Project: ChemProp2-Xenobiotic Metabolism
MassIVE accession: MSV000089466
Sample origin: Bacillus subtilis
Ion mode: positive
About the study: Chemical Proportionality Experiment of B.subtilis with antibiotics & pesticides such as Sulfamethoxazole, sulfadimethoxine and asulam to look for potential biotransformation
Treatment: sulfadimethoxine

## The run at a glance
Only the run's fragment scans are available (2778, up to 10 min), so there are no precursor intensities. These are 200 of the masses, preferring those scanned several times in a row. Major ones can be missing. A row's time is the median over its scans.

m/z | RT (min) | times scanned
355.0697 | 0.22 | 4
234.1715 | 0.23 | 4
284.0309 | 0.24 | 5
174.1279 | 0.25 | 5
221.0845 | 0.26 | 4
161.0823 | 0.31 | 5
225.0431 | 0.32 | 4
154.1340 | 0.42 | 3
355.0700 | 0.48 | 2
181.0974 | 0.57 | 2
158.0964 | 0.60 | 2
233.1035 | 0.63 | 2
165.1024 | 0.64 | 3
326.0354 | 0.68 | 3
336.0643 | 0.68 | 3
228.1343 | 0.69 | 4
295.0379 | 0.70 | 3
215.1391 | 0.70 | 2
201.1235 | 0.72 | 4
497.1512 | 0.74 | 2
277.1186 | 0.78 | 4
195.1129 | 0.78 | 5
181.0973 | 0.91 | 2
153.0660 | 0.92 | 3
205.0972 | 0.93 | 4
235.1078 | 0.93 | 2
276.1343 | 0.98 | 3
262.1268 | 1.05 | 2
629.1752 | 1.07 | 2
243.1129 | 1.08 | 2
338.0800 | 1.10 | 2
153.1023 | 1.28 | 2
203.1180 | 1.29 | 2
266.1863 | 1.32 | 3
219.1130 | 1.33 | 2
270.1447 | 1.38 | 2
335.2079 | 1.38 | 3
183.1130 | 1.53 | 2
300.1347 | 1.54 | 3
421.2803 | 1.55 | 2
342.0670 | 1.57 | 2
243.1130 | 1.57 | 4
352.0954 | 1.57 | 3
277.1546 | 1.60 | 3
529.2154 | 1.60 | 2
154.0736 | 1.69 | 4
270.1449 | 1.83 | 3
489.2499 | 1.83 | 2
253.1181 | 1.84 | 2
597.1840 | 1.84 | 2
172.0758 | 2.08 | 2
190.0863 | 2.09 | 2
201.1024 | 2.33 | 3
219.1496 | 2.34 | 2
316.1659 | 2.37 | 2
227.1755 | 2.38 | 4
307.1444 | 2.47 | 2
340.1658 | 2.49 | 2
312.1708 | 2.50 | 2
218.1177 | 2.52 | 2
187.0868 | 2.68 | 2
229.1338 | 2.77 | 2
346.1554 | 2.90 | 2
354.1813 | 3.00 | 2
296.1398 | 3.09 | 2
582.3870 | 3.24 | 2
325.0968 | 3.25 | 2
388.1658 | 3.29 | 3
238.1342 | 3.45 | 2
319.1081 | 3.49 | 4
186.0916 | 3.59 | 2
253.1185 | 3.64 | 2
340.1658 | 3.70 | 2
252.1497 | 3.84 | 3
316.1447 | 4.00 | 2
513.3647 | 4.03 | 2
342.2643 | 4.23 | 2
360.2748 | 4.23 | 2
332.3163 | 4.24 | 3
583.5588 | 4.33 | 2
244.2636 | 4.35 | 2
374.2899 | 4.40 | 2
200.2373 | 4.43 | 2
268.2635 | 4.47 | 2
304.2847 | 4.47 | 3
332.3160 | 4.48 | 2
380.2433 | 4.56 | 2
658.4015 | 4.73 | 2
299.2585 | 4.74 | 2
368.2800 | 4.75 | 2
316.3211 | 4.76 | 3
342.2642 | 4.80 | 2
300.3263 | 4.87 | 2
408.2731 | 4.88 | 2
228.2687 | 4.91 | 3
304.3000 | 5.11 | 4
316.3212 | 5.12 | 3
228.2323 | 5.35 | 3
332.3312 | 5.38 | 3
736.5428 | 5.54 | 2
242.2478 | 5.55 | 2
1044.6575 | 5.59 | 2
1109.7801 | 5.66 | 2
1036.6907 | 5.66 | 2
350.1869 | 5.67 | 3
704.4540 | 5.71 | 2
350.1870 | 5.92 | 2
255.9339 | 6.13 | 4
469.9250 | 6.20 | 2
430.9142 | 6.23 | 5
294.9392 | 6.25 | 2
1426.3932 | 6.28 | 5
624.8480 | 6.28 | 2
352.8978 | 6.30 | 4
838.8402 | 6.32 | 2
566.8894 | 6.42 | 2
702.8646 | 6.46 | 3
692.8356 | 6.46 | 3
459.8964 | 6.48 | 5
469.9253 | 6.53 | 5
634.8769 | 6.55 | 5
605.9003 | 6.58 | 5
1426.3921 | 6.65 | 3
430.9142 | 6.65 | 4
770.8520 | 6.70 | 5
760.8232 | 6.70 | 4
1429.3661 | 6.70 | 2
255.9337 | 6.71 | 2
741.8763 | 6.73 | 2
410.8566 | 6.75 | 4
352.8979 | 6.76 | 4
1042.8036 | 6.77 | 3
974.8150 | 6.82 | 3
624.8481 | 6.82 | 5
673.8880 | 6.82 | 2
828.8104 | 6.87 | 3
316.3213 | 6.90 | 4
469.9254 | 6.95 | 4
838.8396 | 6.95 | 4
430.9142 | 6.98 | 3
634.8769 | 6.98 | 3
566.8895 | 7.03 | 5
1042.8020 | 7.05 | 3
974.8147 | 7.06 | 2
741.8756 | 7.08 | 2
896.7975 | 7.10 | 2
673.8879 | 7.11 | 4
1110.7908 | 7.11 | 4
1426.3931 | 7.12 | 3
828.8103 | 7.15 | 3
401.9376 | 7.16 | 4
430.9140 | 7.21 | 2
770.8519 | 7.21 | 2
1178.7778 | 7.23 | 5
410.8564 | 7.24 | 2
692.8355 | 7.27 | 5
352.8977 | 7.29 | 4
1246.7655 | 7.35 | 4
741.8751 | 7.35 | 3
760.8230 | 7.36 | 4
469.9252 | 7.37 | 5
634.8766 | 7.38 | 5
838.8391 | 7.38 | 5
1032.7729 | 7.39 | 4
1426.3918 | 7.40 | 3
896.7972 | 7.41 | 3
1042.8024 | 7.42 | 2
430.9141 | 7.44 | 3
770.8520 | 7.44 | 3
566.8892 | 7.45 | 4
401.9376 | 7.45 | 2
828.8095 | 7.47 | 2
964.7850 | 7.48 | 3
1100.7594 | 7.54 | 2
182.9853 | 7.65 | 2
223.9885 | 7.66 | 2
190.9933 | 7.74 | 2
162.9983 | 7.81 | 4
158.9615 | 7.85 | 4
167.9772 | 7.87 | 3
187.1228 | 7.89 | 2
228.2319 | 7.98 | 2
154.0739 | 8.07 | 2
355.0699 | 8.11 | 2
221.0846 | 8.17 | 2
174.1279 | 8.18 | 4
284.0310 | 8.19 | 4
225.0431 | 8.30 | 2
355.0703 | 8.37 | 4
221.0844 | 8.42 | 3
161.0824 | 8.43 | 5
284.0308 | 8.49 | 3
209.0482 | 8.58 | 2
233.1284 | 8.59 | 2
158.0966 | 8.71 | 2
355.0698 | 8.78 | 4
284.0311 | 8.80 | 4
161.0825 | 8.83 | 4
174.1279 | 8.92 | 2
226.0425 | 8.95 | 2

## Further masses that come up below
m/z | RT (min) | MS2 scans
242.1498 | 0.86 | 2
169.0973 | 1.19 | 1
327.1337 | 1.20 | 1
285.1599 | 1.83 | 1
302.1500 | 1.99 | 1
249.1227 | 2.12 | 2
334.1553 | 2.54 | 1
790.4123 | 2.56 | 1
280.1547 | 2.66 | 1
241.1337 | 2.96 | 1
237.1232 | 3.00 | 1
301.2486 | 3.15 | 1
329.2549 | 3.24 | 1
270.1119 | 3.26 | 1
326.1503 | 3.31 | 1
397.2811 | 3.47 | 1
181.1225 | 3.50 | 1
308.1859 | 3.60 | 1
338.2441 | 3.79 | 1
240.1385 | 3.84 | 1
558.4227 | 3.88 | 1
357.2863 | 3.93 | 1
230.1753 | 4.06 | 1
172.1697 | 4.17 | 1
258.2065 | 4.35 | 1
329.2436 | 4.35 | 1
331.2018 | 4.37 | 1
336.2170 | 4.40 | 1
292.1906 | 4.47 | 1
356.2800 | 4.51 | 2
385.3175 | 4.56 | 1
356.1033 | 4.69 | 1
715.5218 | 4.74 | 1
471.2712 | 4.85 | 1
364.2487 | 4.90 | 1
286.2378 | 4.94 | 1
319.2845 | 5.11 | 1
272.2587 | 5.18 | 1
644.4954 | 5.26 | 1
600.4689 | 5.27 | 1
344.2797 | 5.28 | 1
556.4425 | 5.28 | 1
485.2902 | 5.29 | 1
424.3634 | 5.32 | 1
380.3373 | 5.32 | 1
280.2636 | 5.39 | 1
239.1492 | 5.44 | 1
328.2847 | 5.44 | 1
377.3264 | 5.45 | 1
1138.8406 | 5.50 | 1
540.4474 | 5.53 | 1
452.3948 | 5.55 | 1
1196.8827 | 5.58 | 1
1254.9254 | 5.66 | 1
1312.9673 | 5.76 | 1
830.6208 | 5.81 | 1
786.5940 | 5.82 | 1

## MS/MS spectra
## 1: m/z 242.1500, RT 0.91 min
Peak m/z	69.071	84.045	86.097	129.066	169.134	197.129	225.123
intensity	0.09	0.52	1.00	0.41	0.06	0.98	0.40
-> Tentatively CC(C)CC1NC(=O)C(CCC(N)=O)NC1=O or a related isomer (C11H19N3O3, [M+H]+). Class: Carboxylic acids and derivatives.
Peak assignments: 69.071 C5H9+; 84.045 C4H6NO+; 86.097 C5H12N+; 129.066 C5H9N2O2+; 169.134 C9H17N2O+ (C2H3NO2 lost); 197.129 C10H17N2O2+ (CH3NO lost); 225.123 C11H17N2O3+ (NH3 lost)

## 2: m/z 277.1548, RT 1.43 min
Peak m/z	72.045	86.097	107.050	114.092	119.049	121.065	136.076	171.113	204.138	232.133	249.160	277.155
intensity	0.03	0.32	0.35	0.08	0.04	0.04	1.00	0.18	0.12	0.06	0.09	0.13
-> Level 2: Cyclo(Tyr-Leu) | C15H20N2O3 | [M+H]+ | CC(C)CC1NC(=O)C(Cc2ccc(O)cc2)NC1=O Stereochemistry is not determined. Class: Organic acids and derivatives > Carboxylic acids and derivatives.
Peak assignments: 72.045 C3H6NO+; 86.097 C5H12N+; 107.050 C7H7O+; 114.092 C6H12NO+; 119.049 C8H7O+; 121.065 C8H9O+; 136.076 C8H10NO+; 171.113 C8H15N2O2+; 204.138 C13H18NO+ (C2H3NO2 lost); 232.133 C14H18NO2+ (CH3NO lost); 249.160 C14H21N2O2+ (CO lost); 277.155 C15H21N2O3+ (precursor)

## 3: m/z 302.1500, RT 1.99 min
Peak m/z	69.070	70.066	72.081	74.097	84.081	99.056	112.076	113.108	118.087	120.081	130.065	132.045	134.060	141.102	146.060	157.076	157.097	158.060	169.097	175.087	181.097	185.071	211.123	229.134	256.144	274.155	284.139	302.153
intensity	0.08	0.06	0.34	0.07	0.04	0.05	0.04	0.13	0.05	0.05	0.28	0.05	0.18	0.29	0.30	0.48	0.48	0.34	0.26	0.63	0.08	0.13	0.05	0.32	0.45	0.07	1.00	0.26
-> Tentatively CC(C)C1NC(=O)C2CC3(O)c4ccccc4NC3N2C1=O or a related isomer (C16H19N3O3, [M+H]+).
Peak assignments: 69.070 C5H9+; 70.066 C4H8N+; 72.081 C4H10N+; 74.097 C4H12N+; 99.056 C4H7N2O+; 113.108 C6H13N2+; 118.087 C5H12NO2+; 120.081 C8H10N+; 130.065 C9H8N+; 132.045 C8H6NO+; 134.060 C8H8NO+; 141.102 C7H13N2O+; 146.060 C9H8NO+; 157.076 C10H9N2+; 157.097 C7H13N2O2+; 158.060 C10H8NO+; 169.097 C8H13N2O2+; 175.087 C10H11N2O+; 181.097 C9H13N2O2+; 185.071 C11H9N2O+; 211.123 C14H15N2+ (C2H5NO3 lost); 229.134 C14H17N2O+ (C2H3NO2 lost); 256.144 C15H18N3O+ (CH2O2 lost); 274.155 C15H20N3O2+ (CO lost); 284.139 C16H18N3O2+ (H2O lost); 302.153 C16H20N3O3+ (precursor)

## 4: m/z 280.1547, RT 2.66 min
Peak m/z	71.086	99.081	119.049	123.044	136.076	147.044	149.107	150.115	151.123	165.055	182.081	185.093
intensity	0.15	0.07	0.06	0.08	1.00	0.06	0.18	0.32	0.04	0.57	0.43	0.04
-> Level 2: C15H21NO4 | [M+H]+ | CCCCCC(=O)NC(Cc1ccc(O)cc1)C(=O)O.
Peak assignments: 71.086 C5H11+ (*CCCCC); 99.081 C6H11O+; 119.049 C8H7O+; 123.044 C7H7O2+; 136.076 C8H10NO+ tyrosine immonium; 147.044 C9H7O2+; 165.055 C9H9O3+ (*C(Cc1ccc(O)cc1)C(=O)O); 182.081 C9H12NO3+ (C6H10O lost)

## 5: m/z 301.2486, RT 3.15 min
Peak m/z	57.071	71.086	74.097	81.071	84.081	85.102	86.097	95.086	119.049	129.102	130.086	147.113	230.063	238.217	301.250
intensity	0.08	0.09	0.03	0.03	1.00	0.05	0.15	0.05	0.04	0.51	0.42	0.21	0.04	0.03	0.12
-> [M+H]+ of Lys-C10:0 (C16H32N2O3); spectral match. CCCCCCCCCC(=O)NC(CCCCN)C(=O)O Could also be C10:0 N-Acyl Lysine (CCCCCCCCCC(=O)NCCCCC(N)C(=O)O).
Peak assignments: 57.071 C4H9+; 71.086 C5H11+; 81.071 C6H9+; 84.081 C5H10N+; 85.102 C6H13+; 95.086 C7H11+; 129.102 C6H13N2O+; 130.086 C6H12NO2+; 147.113 C6H15N2O2+; 238.217 C15H28NO+ (CH5NO2 lost); 301.250 C16H33N2O3+ (precursor)

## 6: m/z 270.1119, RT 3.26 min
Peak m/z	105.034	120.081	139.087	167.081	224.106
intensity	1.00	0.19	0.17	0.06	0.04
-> [M+H]+ of C16H15NO3, probably N-Benzoyl-l-phenylalanine, O=C(NC(Cc1ccccc1)C(=O)O)c1ccccc1. Class: Carboxylic acids and derivatives.
Peak assignments: 105.034 C7H5O+ benzoyl; 120.081 C8H10N+ phenylalanine immonium
Possible structures for C16H15NO3 [M+H]+ (probability): N-Benzoyl-l-phenylalanine, O=C(NC(Cc1ccccc1)C(=O)O)c1ccccc1 (0.87); other (0.13)

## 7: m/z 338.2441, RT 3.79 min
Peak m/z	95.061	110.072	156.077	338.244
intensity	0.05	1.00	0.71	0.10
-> [M+H]+ of C18H31N3O3; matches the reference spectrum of CCCCCCCCCCCC(=O)NC(Cc1c[nH]cn1)C(=O)O. Ambiguous: His-C12:0 fits too.
Peak assignments: 95.061 C5H7N2+; 110.072 C5H8N3+; 156.077 C6H10N3O2+; 338.244 C18H32N3O3+ (precursor)

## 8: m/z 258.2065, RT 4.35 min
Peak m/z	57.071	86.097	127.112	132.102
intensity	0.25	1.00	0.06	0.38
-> Level 2: Leu-C8:0 | C14H27NO3 | [M+H]+ | CCCCCCCC(=O)NC(CC(C)C)C(=O)O No standard was run, so an isomer is possible.
Peak assignments: 57.071 C4H9+; 86.097 C5H12N+; 127.112 C8H15O+; 132.102 C6H14NO2+

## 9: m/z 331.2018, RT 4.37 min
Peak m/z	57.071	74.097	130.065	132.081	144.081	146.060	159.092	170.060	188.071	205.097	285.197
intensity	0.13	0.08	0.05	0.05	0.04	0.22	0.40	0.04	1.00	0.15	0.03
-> [M+H]+, C19H26N2O3, CCCCCCCC(=O)NC(Cc1c[nH]c2ccccc12)C(=O)O, Trp-C8:0 [level 2].
Peak assignments: 57.071 C4H9+ (*CCCC); 130.065 C9H8N+ indolylmethyl (quinolinium); 132.081 C9H10N+ (*Cc1c[nH]c2ccccc12); 144.081 C10H10N+; 146.060 C9H8NO+; 159.092 C10H11N2+ tryptophan immonium; 170.060 C11H8NO+; 188.071 C11H10NO2+ (*C(Cc1c[nH]c2ccccc12)C(=O)O); 205.097 C11H13N2O2+ (*NC(Cc1c[nH]c2ccccc12)C(=O)O); 285.197 C18H25N2O+ (CH2O2 lost)

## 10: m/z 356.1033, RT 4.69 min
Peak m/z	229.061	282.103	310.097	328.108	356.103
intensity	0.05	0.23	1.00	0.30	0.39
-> [M+H]+ of C21H13N3O3, probably Pityriacitrin B, O=C(O)c1cc2c([nH]c3ccccc32)c(C(=O)c2c[nH]c3ccccc23)n1. Class: Harmala alkaloids.
Peak assignments: 229.061 C12H9N2O3+; 282.103 C19H12N3+ (C2H2O3 lost); 310.097 C20H12N3O+ (CH2O2 lost); 328.108 C20H14N3O2+ (CO lost); 356.103 C21H14N3O3+ (precursor)
Possible structures for C21H13N3O3 [M+H]+ (probability): Pityriacitrin B, O=C(O)c1cc2c([nH]c3ccccc32)c(C(=O)c2c[nH]c3ccccc23)n1 (0.74); other (0.26)

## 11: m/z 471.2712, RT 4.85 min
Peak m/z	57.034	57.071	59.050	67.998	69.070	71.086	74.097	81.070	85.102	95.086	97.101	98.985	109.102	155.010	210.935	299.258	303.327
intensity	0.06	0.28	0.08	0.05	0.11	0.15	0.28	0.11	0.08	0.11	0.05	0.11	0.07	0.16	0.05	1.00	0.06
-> [M+H]+ of LPG 15:0, C21H43O9P.
Peak assignments: 57.034 C3H5O+; 57.071 C4H9+; 59.050 C3H7O+; 69.070 C5H9+; 71.086 C5H11+; 81.070 C6H9+; 85.102 C6H13+; 95.086 C7H11+; 97.101 C7H13+; 98.985 H4O4P+; 109.102 C8H13+; 155.010 C3H8O5P+; 299.258 C18H35O3+

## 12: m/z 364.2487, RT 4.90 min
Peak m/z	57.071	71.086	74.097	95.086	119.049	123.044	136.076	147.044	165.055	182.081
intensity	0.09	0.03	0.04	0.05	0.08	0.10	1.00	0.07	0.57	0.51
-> [M+H]+ of N-Dodecanoyl-L-Tyrosine (C21H33NO4); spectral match. CCCCCCCCCCCC(=O)NC(Cc1ccc(O)cc1)C(=O)O Chain isomers are possible. Compound class: Organic acids and derivatives / Carboxylic acids and derivatives.
Peak assignments: 57.071 C4H9+; 71.086 C5H11+; 95.086 C7H11+; 119.049 C8H7O+; 123.044 C7H7O2+; 136.076 C8H10NO+; 147.044 C9H7O2+; 165.055 C9H9O3+; 182.081 C9H12NO3+

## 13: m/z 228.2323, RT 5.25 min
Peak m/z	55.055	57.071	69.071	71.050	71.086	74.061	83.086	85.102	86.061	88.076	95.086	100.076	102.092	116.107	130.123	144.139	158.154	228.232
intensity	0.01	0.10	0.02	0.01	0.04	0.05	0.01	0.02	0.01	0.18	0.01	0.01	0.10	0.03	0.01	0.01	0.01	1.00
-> [M+H]+ of C14H29NO: Tetradecanamide, CCCCCCCCCCCCCC(N)=O, or an isomer much like it. Class: Fatty Acyls.
Peak assignments: 55.055 C4H7+; 57.071 C4H9+; 69.071 C5H9+; 71.050 C4H7O+; 71.086 C5H11+; 74.061 C3H8NO+; 83.086 C6H11+; 85.102 C6H13+; 88.076 C4H10NO+; 100.076 C5H10NO+; 102.092 C5H12NO+; 116.107 C6H14NO+; 130.123 C7H16NO+ (C7H14 lost); 228.232 C14H30NO+ (precursor)

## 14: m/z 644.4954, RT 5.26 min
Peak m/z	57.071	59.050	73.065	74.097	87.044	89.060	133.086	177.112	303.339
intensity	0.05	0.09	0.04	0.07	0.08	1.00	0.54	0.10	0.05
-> Tentatively CCCCCCCCCCCCOCCOCCOCCOCCOCCOCCOCCOCCOCCOCCO or a related isomer (C32H66O11, [M+NH4]+). Class: Organooxygen compounds.
Peak assignments: 57.071 C4H9+; 59.050 C3H7O+; 87.044 C4H7O2+; 89.060 C4H9O2+; 133.086 C6H13O3+; 177.112 C8H17O4+

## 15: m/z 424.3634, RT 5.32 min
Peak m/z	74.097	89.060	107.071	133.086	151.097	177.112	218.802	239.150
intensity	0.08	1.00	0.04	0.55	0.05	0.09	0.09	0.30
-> [M+NH4]+ of C22H46O6; probably Laureth-5, CCCCCCCCCCCCOCCOCCOCCOCCOCCO or a near isomer. Class: Organooxygen compounds.
Peak assignments: 151.097 C6H15O4+; 239.150 C10H23O6+
Possible structures for C22H46O6 [M+NH4]+ (probability): Laureth-5, CCCCCCCCCCCCOCCOCCOCCOCCOCCO (0.48); CCCCCCCCCCC(C)OCCOCCOCCOCCOCCO (0.17); CCCCCCCCCC(CC)OCCOCCOCCOCCOCCO (0.09); CCCCCCCC(CCCC)OCCOCCOCCOCCOCCO (0.04); other (0.22)

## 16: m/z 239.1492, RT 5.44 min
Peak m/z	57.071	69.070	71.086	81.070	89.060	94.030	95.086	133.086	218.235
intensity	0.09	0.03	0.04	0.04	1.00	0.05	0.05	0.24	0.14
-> [M+H]+ of C10H22O6, probably pentaethylene glycol, OCCOCCOCCOCCOCCO. Class: Organooxygen compounds.
Peak assignments: 57.071 C4H9+; 89.060 C4H9O2+ (*CCOCCO); 95.086 C7H11+; 133.086 C6H13O3+ (*CCOCCOCCO)
Possible structures for C10H22O6 [M+H]+ (probability): pentaethylene glycol, OCCOCCOCCOCCOCCO (0.87); other (0.13)

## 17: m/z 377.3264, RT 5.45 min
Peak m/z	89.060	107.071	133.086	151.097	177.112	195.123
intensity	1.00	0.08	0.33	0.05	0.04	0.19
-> Tentatively 2-[2-[2-(2-tridecoxyethoxy)ethoxy]ethoxy]ethanol, CCCCCCCCCCCCCOCCOCCOCCOCCO or a related isomer (C21H44O5, [M+H]+). Class: Organooxygen compounds.
Peak assignments: 107.071 C4H11O3+; 151.097 C6H15O4+; 195.123 C8H19O5+

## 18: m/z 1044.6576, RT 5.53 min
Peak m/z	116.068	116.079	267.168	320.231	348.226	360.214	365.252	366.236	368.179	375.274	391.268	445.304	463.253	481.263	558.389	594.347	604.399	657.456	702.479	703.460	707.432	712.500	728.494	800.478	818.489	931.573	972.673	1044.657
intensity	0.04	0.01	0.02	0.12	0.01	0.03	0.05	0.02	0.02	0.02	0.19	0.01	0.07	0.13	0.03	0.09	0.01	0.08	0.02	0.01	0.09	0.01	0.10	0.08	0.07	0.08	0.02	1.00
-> Surfactin B, C52H91N7O13, [M+Na]+, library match (level 2). SMILES OC(=O)CC1NC(=O)C(C(C)C)NC(=O)C(CC(C)C)NC(=O)C(CC(C)C)NC(=O)C(CCC(=O)O)NC(=O)CC(CCCCCCCCC(C)C)OC(=O)C(CC(C)C)NC(=O)C(CC(C)C)NC1=O Branching and double-bond position are not determined by this spectrum. Compound class: Organic acids and derivatives / Peptidomimetics.
Peak assignments: 348.226 C17H31N3NaO3+; 931.573 C46H80N6NaO12+; 1044.657 C52H91N7NaO13+ (precursor)

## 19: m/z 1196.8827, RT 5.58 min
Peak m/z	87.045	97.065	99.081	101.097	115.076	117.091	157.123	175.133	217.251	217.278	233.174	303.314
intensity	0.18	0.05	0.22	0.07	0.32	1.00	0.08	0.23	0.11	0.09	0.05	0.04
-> [M+NH4]+ of C60H122O21; best candidate, uncertain: CC(O)COC(C)COC(C)COC(C)COC(C)COC(C)COC(C)COC(C)COC(C)COC(C)COC(C)COC(C)COC(C)COC(C)COC(C)COC(C)COC(C)COC(C)COC(C)COC(C)CO.
Peak assignments: 87.045 C4H7O2+; 97.065 C6H9O+; 99.081 C6H11O+; 101.097 C6H13O+; 115.076 C6H11O2+; 117.091 C6H13O2+; 157.123 C9H17O2+; 175.133 C9H19O3+
Possible structures for C60H122O21 [M+NH4]+ (probability): CC(O)COC(C)COC(C)COC(C)COC(C)COC(C)COC(C)COC(C)COC(C)COC(C)COC(C)COC(C)COC(C)COC(C)COC(C)COC(C)COC(C)COC(C)COC(C)COC(C)CO (0.64); other (0.36)

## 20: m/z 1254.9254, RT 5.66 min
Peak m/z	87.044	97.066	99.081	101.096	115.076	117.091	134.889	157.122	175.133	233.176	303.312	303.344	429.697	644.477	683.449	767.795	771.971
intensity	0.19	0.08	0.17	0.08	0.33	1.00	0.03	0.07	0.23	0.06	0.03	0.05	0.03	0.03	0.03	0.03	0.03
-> [M+NH4]+ of C63H128O22, probably CC(O)COC(C)COC(C)COC(C)COC(C)COC(C)COC(C)COC(C)COC(C)COC(C)COC(C)COC(C)COC(C)COC(C)COC(C)COC(C)COC(C)COC(C)COC(C)COC(C)COC(C)CO.
Peak assignments: 87.044 C4H7O2+; 97.066 C6H9O+; 99.081 C6H11O+; 101.096 C6H13O+; 115.076 C6H11O2+; 117.091 C6H13O2+; 157.122 C9H17O2+; 175.133 C9H19O3+; 233.176 C12H25O4+
Possible structures for C63H128O22 [M+NH4]+ (probability): CC(O)COC(C)COC(C)COC(C)COC(C)COC(C)COC(C)COC(C)COC(C)COC(C)COC(C)COC(C)COC(C)COC(C)COC(C)COC(C)COC(C)COC(C)COC(C)COC(C)COC(C)CO (0.76); other (0.24)

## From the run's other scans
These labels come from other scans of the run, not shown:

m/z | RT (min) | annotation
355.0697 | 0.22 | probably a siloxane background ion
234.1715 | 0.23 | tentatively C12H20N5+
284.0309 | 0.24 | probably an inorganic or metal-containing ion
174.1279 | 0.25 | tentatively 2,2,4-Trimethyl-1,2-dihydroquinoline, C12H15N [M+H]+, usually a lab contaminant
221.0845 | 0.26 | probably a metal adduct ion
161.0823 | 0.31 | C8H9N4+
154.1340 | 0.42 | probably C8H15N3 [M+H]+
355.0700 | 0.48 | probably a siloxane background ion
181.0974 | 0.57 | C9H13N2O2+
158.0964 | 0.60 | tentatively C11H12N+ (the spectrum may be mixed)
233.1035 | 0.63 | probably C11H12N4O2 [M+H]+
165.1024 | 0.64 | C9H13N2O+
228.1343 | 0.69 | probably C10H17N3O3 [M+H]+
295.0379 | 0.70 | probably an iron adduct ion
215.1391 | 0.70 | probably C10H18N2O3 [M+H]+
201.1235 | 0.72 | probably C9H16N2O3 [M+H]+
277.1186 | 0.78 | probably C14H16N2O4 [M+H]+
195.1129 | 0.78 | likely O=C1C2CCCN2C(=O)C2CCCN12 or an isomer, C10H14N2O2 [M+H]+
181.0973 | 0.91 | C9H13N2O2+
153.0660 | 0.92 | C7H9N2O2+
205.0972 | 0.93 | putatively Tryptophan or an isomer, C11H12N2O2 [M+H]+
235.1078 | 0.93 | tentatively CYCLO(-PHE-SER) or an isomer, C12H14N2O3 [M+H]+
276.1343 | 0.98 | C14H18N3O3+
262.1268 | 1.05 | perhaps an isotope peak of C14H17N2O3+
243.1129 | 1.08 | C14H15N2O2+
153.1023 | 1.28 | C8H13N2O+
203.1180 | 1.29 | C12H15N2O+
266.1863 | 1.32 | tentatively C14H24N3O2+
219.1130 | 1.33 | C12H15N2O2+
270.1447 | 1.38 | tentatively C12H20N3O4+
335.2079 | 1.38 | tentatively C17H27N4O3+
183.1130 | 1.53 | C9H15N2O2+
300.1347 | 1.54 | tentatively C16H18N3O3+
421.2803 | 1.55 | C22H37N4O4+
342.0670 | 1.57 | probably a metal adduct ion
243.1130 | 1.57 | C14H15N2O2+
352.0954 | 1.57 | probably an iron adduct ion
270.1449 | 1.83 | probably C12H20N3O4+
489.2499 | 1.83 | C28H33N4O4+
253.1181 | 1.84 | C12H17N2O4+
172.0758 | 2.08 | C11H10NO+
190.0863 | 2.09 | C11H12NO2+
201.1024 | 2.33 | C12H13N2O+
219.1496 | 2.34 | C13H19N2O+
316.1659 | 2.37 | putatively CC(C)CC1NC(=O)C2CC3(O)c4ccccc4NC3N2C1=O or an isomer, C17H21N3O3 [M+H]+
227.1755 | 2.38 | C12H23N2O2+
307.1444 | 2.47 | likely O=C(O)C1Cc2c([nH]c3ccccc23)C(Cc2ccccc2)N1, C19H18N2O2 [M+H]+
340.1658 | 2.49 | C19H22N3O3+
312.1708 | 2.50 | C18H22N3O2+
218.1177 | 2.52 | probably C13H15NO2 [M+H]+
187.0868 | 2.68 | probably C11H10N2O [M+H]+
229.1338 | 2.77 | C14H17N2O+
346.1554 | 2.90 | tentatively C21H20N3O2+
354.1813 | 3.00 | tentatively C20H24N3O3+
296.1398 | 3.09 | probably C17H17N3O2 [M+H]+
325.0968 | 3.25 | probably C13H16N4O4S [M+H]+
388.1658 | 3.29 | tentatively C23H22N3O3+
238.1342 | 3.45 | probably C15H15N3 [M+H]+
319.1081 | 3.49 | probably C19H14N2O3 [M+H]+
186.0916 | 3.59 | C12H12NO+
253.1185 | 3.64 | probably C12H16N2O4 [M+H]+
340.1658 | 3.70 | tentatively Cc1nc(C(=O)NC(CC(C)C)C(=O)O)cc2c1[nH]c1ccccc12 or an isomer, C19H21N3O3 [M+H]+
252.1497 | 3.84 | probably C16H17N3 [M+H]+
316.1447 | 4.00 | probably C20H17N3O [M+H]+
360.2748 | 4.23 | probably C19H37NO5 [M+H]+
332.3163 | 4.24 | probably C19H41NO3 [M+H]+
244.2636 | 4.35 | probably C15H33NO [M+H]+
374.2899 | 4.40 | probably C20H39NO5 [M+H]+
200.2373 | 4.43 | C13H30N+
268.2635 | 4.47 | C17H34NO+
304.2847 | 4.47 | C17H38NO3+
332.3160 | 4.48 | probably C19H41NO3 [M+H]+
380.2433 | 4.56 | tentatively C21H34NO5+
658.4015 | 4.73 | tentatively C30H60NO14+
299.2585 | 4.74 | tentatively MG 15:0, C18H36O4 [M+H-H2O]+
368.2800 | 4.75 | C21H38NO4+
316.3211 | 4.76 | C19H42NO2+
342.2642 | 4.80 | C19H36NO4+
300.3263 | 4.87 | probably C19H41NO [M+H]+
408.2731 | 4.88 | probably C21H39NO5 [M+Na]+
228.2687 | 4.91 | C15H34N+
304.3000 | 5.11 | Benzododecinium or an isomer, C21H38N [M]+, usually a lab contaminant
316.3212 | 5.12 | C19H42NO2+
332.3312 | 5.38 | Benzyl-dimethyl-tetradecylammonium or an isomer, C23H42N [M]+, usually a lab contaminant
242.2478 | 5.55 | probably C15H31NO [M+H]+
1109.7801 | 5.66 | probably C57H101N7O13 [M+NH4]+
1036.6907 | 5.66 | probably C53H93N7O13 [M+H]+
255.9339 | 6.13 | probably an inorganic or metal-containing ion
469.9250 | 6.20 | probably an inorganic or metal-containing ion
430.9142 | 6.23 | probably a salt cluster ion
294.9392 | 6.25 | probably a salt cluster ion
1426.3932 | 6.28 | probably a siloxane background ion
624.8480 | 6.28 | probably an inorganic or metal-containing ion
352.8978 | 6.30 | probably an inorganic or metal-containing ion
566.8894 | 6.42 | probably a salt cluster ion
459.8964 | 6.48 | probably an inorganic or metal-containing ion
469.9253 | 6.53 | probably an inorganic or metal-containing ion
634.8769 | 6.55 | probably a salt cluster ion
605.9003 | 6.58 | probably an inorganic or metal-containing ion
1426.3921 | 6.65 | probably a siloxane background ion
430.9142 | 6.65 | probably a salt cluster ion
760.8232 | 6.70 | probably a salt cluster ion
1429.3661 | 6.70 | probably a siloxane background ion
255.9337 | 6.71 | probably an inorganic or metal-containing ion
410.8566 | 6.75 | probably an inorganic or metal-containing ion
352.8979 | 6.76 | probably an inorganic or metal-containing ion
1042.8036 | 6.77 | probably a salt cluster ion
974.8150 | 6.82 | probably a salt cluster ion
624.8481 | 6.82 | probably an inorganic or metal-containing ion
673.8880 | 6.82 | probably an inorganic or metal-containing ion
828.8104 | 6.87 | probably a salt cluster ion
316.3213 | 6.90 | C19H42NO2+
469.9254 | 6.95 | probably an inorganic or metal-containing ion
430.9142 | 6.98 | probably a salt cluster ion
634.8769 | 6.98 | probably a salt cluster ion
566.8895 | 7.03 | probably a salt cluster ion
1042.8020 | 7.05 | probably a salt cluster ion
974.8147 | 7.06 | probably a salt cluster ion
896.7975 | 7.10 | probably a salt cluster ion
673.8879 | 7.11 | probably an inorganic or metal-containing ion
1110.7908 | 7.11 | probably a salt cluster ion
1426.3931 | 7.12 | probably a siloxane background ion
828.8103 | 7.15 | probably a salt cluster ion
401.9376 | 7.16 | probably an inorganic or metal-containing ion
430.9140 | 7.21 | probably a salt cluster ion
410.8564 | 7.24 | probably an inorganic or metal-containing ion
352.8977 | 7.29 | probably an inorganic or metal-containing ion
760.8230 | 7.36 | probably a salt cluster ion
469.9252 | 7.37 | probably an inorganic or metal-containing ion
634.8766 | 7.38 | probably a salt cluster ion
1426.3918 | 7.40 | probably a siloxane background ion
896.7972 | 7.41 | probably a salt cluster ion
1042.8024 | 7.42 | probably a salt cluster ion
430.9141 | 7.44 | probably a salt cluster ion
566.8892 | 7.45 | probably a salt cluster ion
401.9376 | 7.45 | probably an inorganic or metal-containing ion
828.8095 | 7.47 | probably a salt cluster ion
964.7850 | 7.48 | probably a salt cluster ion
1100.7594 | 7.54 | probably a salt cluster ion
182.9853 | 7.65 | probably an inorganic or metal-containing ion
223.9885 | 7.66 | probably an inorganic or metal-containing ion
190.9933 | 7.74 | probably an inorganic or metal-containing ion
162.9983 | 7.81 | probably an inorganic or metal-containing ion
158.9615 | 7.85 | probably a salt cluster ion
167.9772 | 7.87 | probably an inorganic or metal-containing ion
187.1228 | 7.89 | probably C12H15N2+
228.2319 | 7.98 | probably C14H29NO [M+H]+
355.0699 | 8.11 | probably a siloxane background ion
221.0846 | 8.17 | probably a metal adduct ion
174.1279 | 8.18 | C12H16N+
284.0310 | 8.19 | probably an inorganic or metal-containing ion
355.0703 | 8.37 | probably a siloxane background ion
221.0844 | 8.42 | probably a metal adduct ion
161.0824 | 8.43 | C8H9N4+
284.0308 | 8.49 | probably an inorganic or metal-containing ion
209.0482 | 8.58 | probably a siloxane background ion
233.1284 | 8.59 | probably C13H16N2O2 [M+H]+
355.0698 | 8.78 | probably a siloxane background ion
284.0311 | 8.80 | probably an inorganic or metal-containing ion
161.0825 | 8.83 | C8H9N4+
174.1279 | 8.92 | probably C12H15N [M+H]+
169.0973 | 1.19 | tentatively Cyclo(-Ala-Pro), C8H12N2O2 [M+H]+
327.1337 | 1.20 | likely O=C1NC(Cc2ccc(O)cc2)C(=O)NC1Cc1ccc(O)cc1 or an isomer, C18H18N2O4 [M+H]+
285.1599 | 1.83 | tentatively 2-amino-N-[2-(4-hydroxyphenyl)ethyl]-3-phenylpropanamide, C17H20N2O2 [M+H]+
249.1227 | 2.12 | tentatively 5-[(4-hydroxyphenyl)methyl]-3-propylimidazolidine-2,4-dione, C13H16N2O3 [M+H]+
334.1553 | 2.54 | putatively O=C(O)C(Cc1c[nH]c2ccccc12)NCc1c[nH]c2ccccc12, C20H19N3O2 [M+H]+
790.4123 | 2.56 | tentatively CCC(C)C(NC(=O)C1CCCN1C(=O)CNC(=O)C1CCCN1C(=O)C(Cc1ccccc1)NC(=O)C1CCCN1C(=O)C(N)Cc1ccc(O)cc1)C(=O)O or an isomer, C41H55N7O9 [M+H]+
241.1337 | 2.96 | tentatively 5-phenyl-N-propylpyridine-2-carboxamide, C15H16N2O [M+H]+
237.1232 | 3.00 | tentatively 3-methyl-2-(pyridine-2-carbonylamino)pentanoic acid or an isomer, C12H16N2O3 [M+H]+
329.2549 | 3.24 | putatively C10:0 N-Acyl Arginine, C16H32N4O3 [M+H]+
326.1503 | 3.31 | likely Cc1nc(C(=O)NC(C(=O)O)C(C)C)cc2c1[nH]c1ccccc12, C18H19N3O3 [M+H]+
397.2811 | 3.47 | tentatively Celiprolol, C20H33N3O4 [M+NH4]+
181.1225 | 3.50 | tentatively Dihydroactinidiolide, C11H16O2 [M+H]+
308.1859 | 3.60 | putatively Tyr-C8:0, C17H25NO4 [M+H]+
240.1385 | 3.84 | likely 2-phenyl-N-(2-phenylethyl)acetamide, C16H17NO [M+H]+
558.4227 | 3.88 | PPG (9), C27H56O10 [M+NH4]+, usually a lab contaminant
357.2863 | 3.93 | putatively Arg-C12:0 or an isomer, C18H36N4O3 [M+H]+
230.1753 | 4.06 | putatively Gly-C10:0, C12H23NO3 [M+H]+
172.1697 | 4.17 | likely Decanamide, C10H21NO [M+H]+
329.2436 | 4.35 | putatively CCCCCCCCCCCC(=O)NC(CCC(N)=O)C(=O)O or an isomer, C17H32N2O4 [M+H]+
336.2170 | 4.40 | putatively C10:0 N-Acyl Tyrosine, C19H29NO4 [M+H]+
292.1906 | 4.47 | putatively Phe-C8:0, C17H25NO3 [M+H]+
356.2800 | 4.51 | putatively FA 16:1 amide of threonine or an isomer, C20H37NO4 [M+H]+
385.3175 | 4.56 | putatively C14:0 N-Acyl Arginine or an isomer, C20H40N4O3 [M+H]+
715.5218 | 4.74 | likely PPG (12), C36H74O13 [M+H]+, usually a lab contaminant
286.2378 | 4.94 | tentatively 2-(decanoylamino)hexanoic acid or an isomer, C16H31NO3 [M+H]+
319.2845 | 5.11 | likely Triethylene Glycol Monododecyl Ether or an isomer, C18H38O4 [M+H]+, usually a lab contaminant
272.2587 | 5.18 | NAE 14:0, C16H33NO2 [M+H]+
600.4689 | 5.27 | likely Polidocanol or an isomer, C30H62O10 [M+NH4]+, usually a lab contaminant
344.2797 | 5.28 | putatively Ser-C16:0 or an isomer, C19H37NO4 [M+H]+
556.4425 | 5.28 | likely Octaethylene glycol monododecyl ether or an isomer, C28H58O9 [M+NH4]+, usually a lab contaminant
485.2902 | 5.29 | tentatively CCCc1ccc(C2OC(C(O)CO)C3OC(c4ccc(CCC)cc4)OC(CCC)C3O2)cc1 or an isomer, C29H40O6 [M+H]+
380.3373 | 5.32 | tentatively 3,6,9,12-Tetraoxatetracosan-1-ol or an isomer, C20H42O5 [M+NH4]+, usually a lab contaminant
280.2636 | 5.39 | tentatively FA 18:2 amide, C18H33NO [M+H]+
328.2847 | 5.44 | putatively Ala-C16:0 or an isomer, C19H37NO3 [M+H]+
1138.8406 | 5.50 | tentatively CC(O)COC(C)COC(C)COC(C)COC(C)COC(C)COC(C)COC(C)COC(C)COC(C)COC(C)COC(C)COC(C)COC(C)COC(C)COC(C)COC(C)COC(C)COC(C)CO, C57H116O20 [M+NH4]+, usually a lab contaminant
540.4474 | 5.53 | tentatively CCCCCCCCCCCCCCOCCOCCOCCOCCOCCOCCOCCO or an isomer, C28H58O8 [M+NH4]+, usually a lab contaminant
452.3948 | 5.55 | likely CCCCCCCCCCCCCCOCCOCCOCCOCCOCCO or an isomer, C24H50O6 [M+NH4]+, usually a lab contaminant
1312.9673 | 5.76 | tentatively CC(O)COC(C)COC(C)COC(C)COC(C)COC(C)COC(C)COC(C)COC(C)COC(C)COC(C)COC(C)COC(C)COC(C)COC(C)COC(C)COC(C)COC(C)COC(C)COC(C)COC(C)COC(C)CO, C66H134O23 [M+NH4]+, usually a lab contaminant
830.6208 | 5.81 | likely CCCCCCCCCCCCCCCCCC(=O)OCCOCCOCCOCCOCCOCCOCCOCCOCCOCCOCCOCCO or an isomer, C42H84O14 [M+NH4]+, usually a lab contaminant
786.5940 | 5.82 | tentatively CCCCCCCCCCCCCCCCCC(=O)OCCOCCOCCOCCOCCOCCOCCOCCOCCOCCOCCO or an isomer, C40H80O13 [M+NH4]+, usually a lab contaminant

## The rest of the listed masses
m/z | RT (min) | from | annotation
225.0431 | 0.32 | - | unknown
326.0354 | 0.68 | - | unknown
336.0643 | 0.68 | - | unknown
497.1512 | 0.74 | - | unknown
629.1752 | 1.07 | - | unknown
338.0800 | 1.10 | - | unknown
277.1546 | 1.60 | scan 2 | putatively Cyclo(Tyr-Leu) or an isomer, C15H20N2O3 [M+H]+
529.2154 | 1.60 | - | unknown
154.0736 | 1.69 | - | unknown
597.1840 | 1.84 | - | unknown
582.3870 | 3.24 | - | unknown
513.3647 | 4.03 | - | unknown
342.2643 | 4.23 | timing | probably [M+H-H2O]+ of the molecule that gives 360.2748 (C19H37NO5)
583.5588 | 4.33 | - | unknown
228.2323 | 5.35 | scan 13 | Tetradecanamide or an isomer, C14H29NO [M+H]+, usually a lab contaminant
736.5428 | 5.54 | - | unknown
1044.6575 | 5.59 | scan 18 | putatively Surfactin B or an isomer, C52H91N7O13 [M+Na]+
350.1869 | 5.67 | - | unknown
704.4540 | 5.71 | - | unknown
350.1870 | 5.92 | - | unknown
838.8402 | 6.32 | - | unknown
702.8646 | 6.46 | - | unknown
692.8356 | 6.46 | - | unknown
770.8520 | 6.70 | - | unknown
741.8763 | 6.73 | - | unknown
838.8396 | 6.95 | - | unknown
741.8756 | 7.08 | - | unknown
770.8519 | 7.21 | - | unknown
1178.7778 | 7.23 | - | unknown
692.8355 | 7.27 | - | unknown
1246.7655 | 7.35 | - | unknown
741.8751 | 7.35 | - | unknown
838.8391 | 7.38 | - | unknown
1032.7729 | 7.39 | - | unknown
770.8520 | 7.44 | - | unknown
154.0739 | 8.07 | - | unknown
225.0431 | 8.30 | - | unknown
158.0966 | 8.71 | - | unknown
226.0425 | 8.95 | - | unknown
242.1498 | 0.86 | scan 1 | tentatively CC(C)CC1NC(=O)C(CCC(N)=O)NC1=O or an isomer, C11H19N3O3 [M+H]+
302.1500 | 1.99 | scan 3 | tentatively CC(C)C1NC(=O)C2CC3(O)c4ccccc4NC3N2C1=O or an isomer, C16H19N3O3 [M+H]+
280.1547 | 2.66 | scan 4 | putatively CCCCCC(=O)NC(Cc1ccc(O)cc1)C(=O)O, C15H21NO4 [M+H]+
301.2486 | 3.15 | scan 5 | putatively Lys-C10:0 or an isomer, C16H32N2O3 [M+H]+
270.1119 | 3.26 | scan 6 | likely N-Benzoyl-l-phenylalanine, C16H15NO3 [M+H]+
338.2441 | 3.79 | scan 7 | putatively CCCCCCCCCCCC(=O)NC(Cc1c[nH]cn1)C(=O)O or an isomer, C18H31N3O3 [M+H]+
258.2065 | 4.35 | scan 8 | putatively Leu-C8:0 or an isomer, C14H27NO3 [M+H]+
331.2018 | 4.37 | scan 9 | putatively Trp-C8:0, C19H26N2O3 [M+H]+
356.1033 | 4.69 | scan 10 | likely Pityriacitrin B, C21H13N3O3 [M+H]+
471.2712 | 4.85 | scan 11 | LPG 15:0, C21H43O9P [M+H]+
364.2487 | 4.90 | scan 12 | putatively N-Dodecanoyl-L-Tyrosine or an isomer, C21H33NO4 [M+H]+
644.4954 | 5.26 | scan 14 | tentatively CCCCCCCCCCCCOCCOCCOCCOCCOCCOCCOCCOCCOCCOCCO or an isomer, C32H66O11 [M+NH4]+, usually a lab contaminant
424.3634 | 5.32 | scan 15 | likely Laureth-5 or an isomer, C22H46O6 [M+NH4]+, usually a lab contaminant
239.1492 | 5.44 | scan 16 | likely pentaethylene glycol, C10H22O6 [M+H]+, usually a lab contaminant
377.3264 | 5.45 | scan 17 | tentatively 2-[2-[2-(2-tridecoxyethoxy)ethoxy]ethoxy]ethanol or an isomer, C21H44O5 [M+H]+, usually a lab contaminant
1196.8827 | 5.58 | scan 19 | tentatively CC(O)COC(C)COC(C)COC(C)COC(C)COC(C)COC(C)COC(C)COC(C)COC(C)COC(C)COC(C)COC(C)COC(C)COC(C)COC(C)COC(C)COC(C)COC(C)COC(C)CO, C60H122O21 [M+NH4]+, usually a lab contaminant
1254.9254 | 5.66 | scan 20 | likely CC(O)COC(C)COC(C)COC(C)COC(C)COC(C)COC(C)COC(C)COC(C)COC(C)COC(C)COC(C)COC(C)COC(C)COC(C)COC(C)COC(C)COC(C)COC(C)COC(C)COC(C)CO, C63H128O22 [M+NH4]+, usually a lab contaminant

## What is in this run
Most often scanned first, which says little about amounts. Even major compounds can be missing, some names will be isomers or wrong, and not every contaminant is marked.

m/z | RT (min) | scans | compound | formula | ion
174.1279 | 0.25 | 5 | tentatively 2,2,4-Trimethyl-1,2-dihydroquinoline, usually a lab contaminant | C12H15N | [M+H]+
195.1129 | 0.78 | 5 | likely O=C1C2CCCN2C(=O)C2CCCN12 or an isomer | C10H14N2O2 | [M+H]+
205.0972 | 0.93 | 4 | putatively Tryptophan or an isomer | C11H12N2O2 | [M+H]+
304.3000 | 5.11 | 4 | Benzododecinium or an isomer, usually a lab contaminant | C21H38N | [M]+
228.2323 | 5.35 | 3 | Tetradecanamide or an isomer, usually a lab contaminant | C14H29NO | [M+H]+
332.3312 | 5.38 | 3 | Benzyl-dimethyl-tetradecylammonium or an isomer, usually a lab contaminant | C23H42N | [M]+
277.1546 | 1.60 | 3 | putatively Cyclo(Tyr-Leu) or an isomer | C15H20N2O3 | [M+H]+
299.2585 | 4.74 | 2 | tentatively MG 15:0 | C18H36O4 | [M+H-H2O]+
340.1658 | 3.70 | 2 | tentatively Cc1nc(C(=O)NC(CC(C)C)C(=O)O)cc2c1[nH]c1ccccc12 or an isomer | C19H21N3O3 | [M+H]+
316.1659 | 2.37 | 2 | putatively CC(C)CC1NC(=O)C2CC3(O)c4ccccc4NC3N2C1=O or an isomer | C17H21N3O3 | [M+H]+
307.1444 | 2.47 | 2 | likely O=C(O)C1Cc2c([nH]c3ccccc23)C(Cc2ccccc2)N1 | C19H18N2O2 | [M+H]+
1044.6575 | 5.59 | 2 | putatively Surfactin B or an isomer | C52H91N7O13 | [M+Na]+
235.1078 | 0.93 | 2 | tentatively CYCLO(-PHE-SER) or an isomer | C12H14N2O3 | [M+H]+
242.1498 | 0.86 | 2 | tentatively CC(C)CC1NC(=O)C(CCC(N)=O)NC1=O or an isomer | C11H19N3O3 | [M+H]+
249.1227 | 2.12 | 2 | tentatively 5-[(4-hydroxyphenyl)methyl]-3-propylimidazolidine-2,4-dione | C13H16N2O3 | [M+H]+
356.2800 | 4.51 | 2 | putatively FA 16:1 amide of threonine or an isomer | C20H37NO4 | [M+H]+
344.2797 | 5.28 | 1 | putatively Ser-C16:0 or an isomer | C19H37NO4 | [M+H]+
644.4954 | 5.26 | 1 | tentatively CCCCCCCCCCCCOCCOCCOCCOCCOCCOCCOCCOCCOCCOCCO or an isomer, usually a lab contaminant | C32H66O11 | [M+NH4]+
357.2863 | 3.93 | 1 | putatively Arg-C12:0 or an isomer | C18H36N4O3 | [M+H]+
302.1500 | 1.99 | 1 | tentatively CC(C)C1NC(=O)C2CC3(O)c4ccccc4NC3N2C1=O or an isomer | C16H19N3O3 | [M+H]+
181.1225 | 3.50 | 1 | tentatively Dihydroactinidiolide | C11H16O2 | [M+H]+
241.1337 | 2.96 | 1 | tentatively 5-phenyl-N-propylpyridine-2-carboxamide | C15H16N2O | [M+H]+
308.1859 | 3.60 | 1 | putatively Tyr-C8:0 | C17H25NO4 | [M+H]+
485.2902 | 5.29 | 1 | tentatively CCCc1ccc(C2OC(C(O)CO)C3OC(c4ccc(CCC)cc4)OC(CCC)C3O2)cc1 or an isomer | C29H40O6 | [M+H]+
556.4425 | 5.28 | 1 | likely Octaethylene glycol monododecyl ether or an isomer, usually a lab contaminant | C28H58O9 | [M+NH4]+
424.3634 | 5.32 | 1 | likely Laureth-5 or an isomer, usually a lab contaminant | C22H46O6 | [M+NH4]+
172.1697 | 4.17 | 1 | likely Decanamide | C10H21NO | [M+H]+
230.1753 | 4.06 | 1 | putatively Gly-C10:0 | C12H23NO3 | [M+H]+
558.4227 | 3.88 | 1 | PPG (9), usually a lab contaminant | C27H56O10 | [M+NH4]+
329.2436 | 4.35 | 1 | putatively CCCCCCCCCCCC(=O)NC(CCC(N)=O)C(=O)O or an isomer | C17H32N2O4 | [M+H]+
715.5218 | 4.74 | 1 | likely PPG (12), usually a lab contaminant | C36H74O13 | [M+H]+
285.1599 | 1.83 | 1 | tentatively 2-amino-N-[2-(4-hydroxyphenyl)ethyl]-3-phenylpropanamide | C17H20N2O2 | [M+H]+
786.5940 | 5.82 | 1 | tentatively CCCCCCCCCCCCCCCCCC(=O)OCCOCCOCCOCCOCCOCCOCCOCCOCCOCCOCCO or an isomer, usually a lab contaminant | C40H80O13 | [M+NH4]+
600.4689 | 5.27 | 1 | likely Polidocanol or an isomer, usually a lab contaminant | C30H62O10 | [M+NH4]+
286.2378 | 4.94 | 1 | tentatively 2-(decanoylamino)hexanoic acid or an isomer | C16H31NO3 | [M+H]+
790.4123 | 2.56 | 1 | tentatively CCC(C)C(NC(=O)C1CCCN1C(=O)CNC(=O)C1CCCN1C(=O)C(Cc1ccccc1)NC(=O)C1CCCN1C(=O)C(N)Cc1ccc(O)cc1)C(=O)O or an isomer | C41H55N7O9 | [M+H]+
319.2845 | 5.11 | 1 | likely Triethylene Glycol Monododecyl Ether or an isomer, usually a lab contaminant | C18H38O4 | [M+H]+
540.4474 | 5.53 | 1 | tentatively CCCCCCCCCCCCCCOCCOCCOCCOCCOCCOCCOCCO or an isomer, usually a lab contaminant | C28H58O8 | [M+NH4]+
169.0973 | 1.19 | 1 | tentatively Cyclo(-Ala-Pro) | C8H12N2O2 | [M+H]+
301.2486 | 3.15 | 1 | putatively Lys-C10:0 or an isomer | C16H32N2O3 | [M+H]+
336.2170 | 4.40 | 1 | putatively C10:0 N-Acyl Tyrosine | C19H29NO4 | [M+H]+
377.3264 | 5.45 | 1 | tentatively 2-[2-[2-(2-tridecoxyethoxy)ethoxy]ethoxy]ethanol or an isomer, usually a lab contaminant | C21H44O5 | [M+H]+
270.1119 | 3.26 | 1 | likely N-Benzoyl-l-phenylalanine | C16H15NO3 | [M+H]+
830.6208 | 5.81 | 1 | likely CCCCCCCCCCCCCCCCCC(=O)OCCOCCOCCOCCOCCOCCOCCOCCOCCOCCOCCOCCO or an isomer, usually a lab contaminant | C42H84O14 | [M+NH4]+
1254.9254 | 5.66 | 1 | likely CC(O)COC(C)COC(C)COC(C)COC(C)COC(C)COC(C)COC(C)COC(C)COC(C)COC(C)COC(C)COC(C)COC(C)COC(C)COC(C)COC(C)COC(C)COC(C)COC(C)COC(C)CO, usually a lab contaminant | C63H128O22 | [M+NH4]+
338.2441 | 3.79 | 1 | putatively CCCCCCCCCCCC(=O)NC(Cc1c[nH]cn1)C(=O)O or an isomer | C18H31N3O3 | [M+H]+
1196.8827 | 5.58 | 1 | tentatively CC(O)COC(C)COC(C)COC(C)COC(C)COC(C)COC(C)COC(C)COC(C)COC(C)COC(C)COC(C)COC(C)COC(C)COC(C)COC(C)COC(C)COC(C)COC(C)COC(C)CO, usually a lab contaminant | C60H122O21 | [M+NH4]+
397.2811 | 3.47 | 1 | tentatively Celiprolol | C20H33N3O4 | [M+NH4]+
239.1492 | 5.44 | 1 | likely pentaethylene glycol, usually a lab contaminant | C10H22O6 | [M+H]+
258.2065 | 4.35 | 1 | putatively Leu-C8:0 or an isomer | C14H27NO3 | [M+H]+
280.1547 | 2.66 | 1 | putatively CCCCCC(=O)NC(Cc1ccc(O)cc1)C(=O)O | C15H21NO4 | [M+H]+
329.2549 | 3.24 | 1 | putatively C10:0 N-Acyl Arginine | C16H32N4O3 | [M+H]+
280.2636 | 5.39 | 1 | tentatively FA 18:2 amide | C18H33NO | [M+H]+
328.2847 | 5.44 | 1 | putatively Ala-C16:0 or an isomer | C19H37NO3 | [M+H]+
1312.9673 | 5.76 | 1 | tentatively CC(O)COC(C)COC(C)COC(C)COC(C)COC(C)COC(C)COC(C)COC(C)COC(C)COC(C)COC(C)COC(C)COC(C)COC(C)COC(C)COC(C)COC(C)COC(C)COC(C)COC(C)COC(C)CO, usually a lab contaminant | C66H134O23 | [M+NH4]+
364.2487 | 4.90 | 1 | putatively N-Dodecanoyl-L-Tyrosine or an isomer | C21H33NO4 | [M+H]+
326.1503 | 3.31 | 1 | likely Cc1nc(C(=O)NC(C(=O)O)C(C)C)cc2c1[nH]c1ccccc12 | C18H19N3O3 | [M+H]+
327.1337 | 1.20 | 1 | likely O=C1NC(Cc2ccc(O)cc2)C(=O)NC1Cc1ccc(O)cc1 or an isomer | C18H18N2O4 | [M+H]+
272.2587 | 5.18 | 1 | NAE 14:0 | C16H33NO2 | [M+H]+
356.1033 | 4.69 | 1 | likely Pityriacitrin B | C21H13N3O3 | [M+H]+
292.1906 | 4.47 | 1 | putatively Phe-C8:0 | C17H25NO3 | [M+H]+
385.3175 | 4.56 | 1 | putatively C14:0 N-Acyl Arginine or an isomer | C20H40N4O3 | [M+H]+
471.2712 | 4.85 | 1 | LPG 15:0 | C21H43O9P | [M+H]+
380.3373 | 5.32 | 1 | tentatively 3,6,9,12-Tetraoxatetracosan-1-ol or an isomer, usually a lab contaminant | C20H42O5 | [M+NH4]+
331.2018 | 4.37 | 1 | putatively Trp-C8:0 | C19H26N2O3 | [M+H]+
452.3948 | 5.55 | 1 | likely CCCCCCCCCCCCCCOCCOCCOCCOCCOCCO or an isomer, usually a lab contaminant | C24H50O6 | [M+NH4]+
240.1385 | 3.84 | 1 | likely 2-phenyl-N-(2-phenylethyl)acetamide | C16H17NO | [M+H]+
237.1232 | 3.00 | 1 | tentatively 3-methyl-2-(pyridine-2-carbonylamino)pentanoic acid or an isomer | C12H16N2O3 | [M+H]+
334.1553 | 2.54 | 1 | putatively O=C(O)C(Cc1c[nH]c2ccccc12)NCc1c[nH]c2ccccc12 | C20H19N3O2 | [M+H]+
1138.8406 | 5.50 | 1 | tentatively CC(O)COC(C)COC(C)COC(C)COC(C)COC(C)COC(C)COC(C)COC(C)COC(C)COC(C)COC(C)COC(C)COC(C)COC(C)COC(C)COC(C)COC(C)COC(C)CO, usually a lab contaminant | C57H116O20 | [M+NH4]+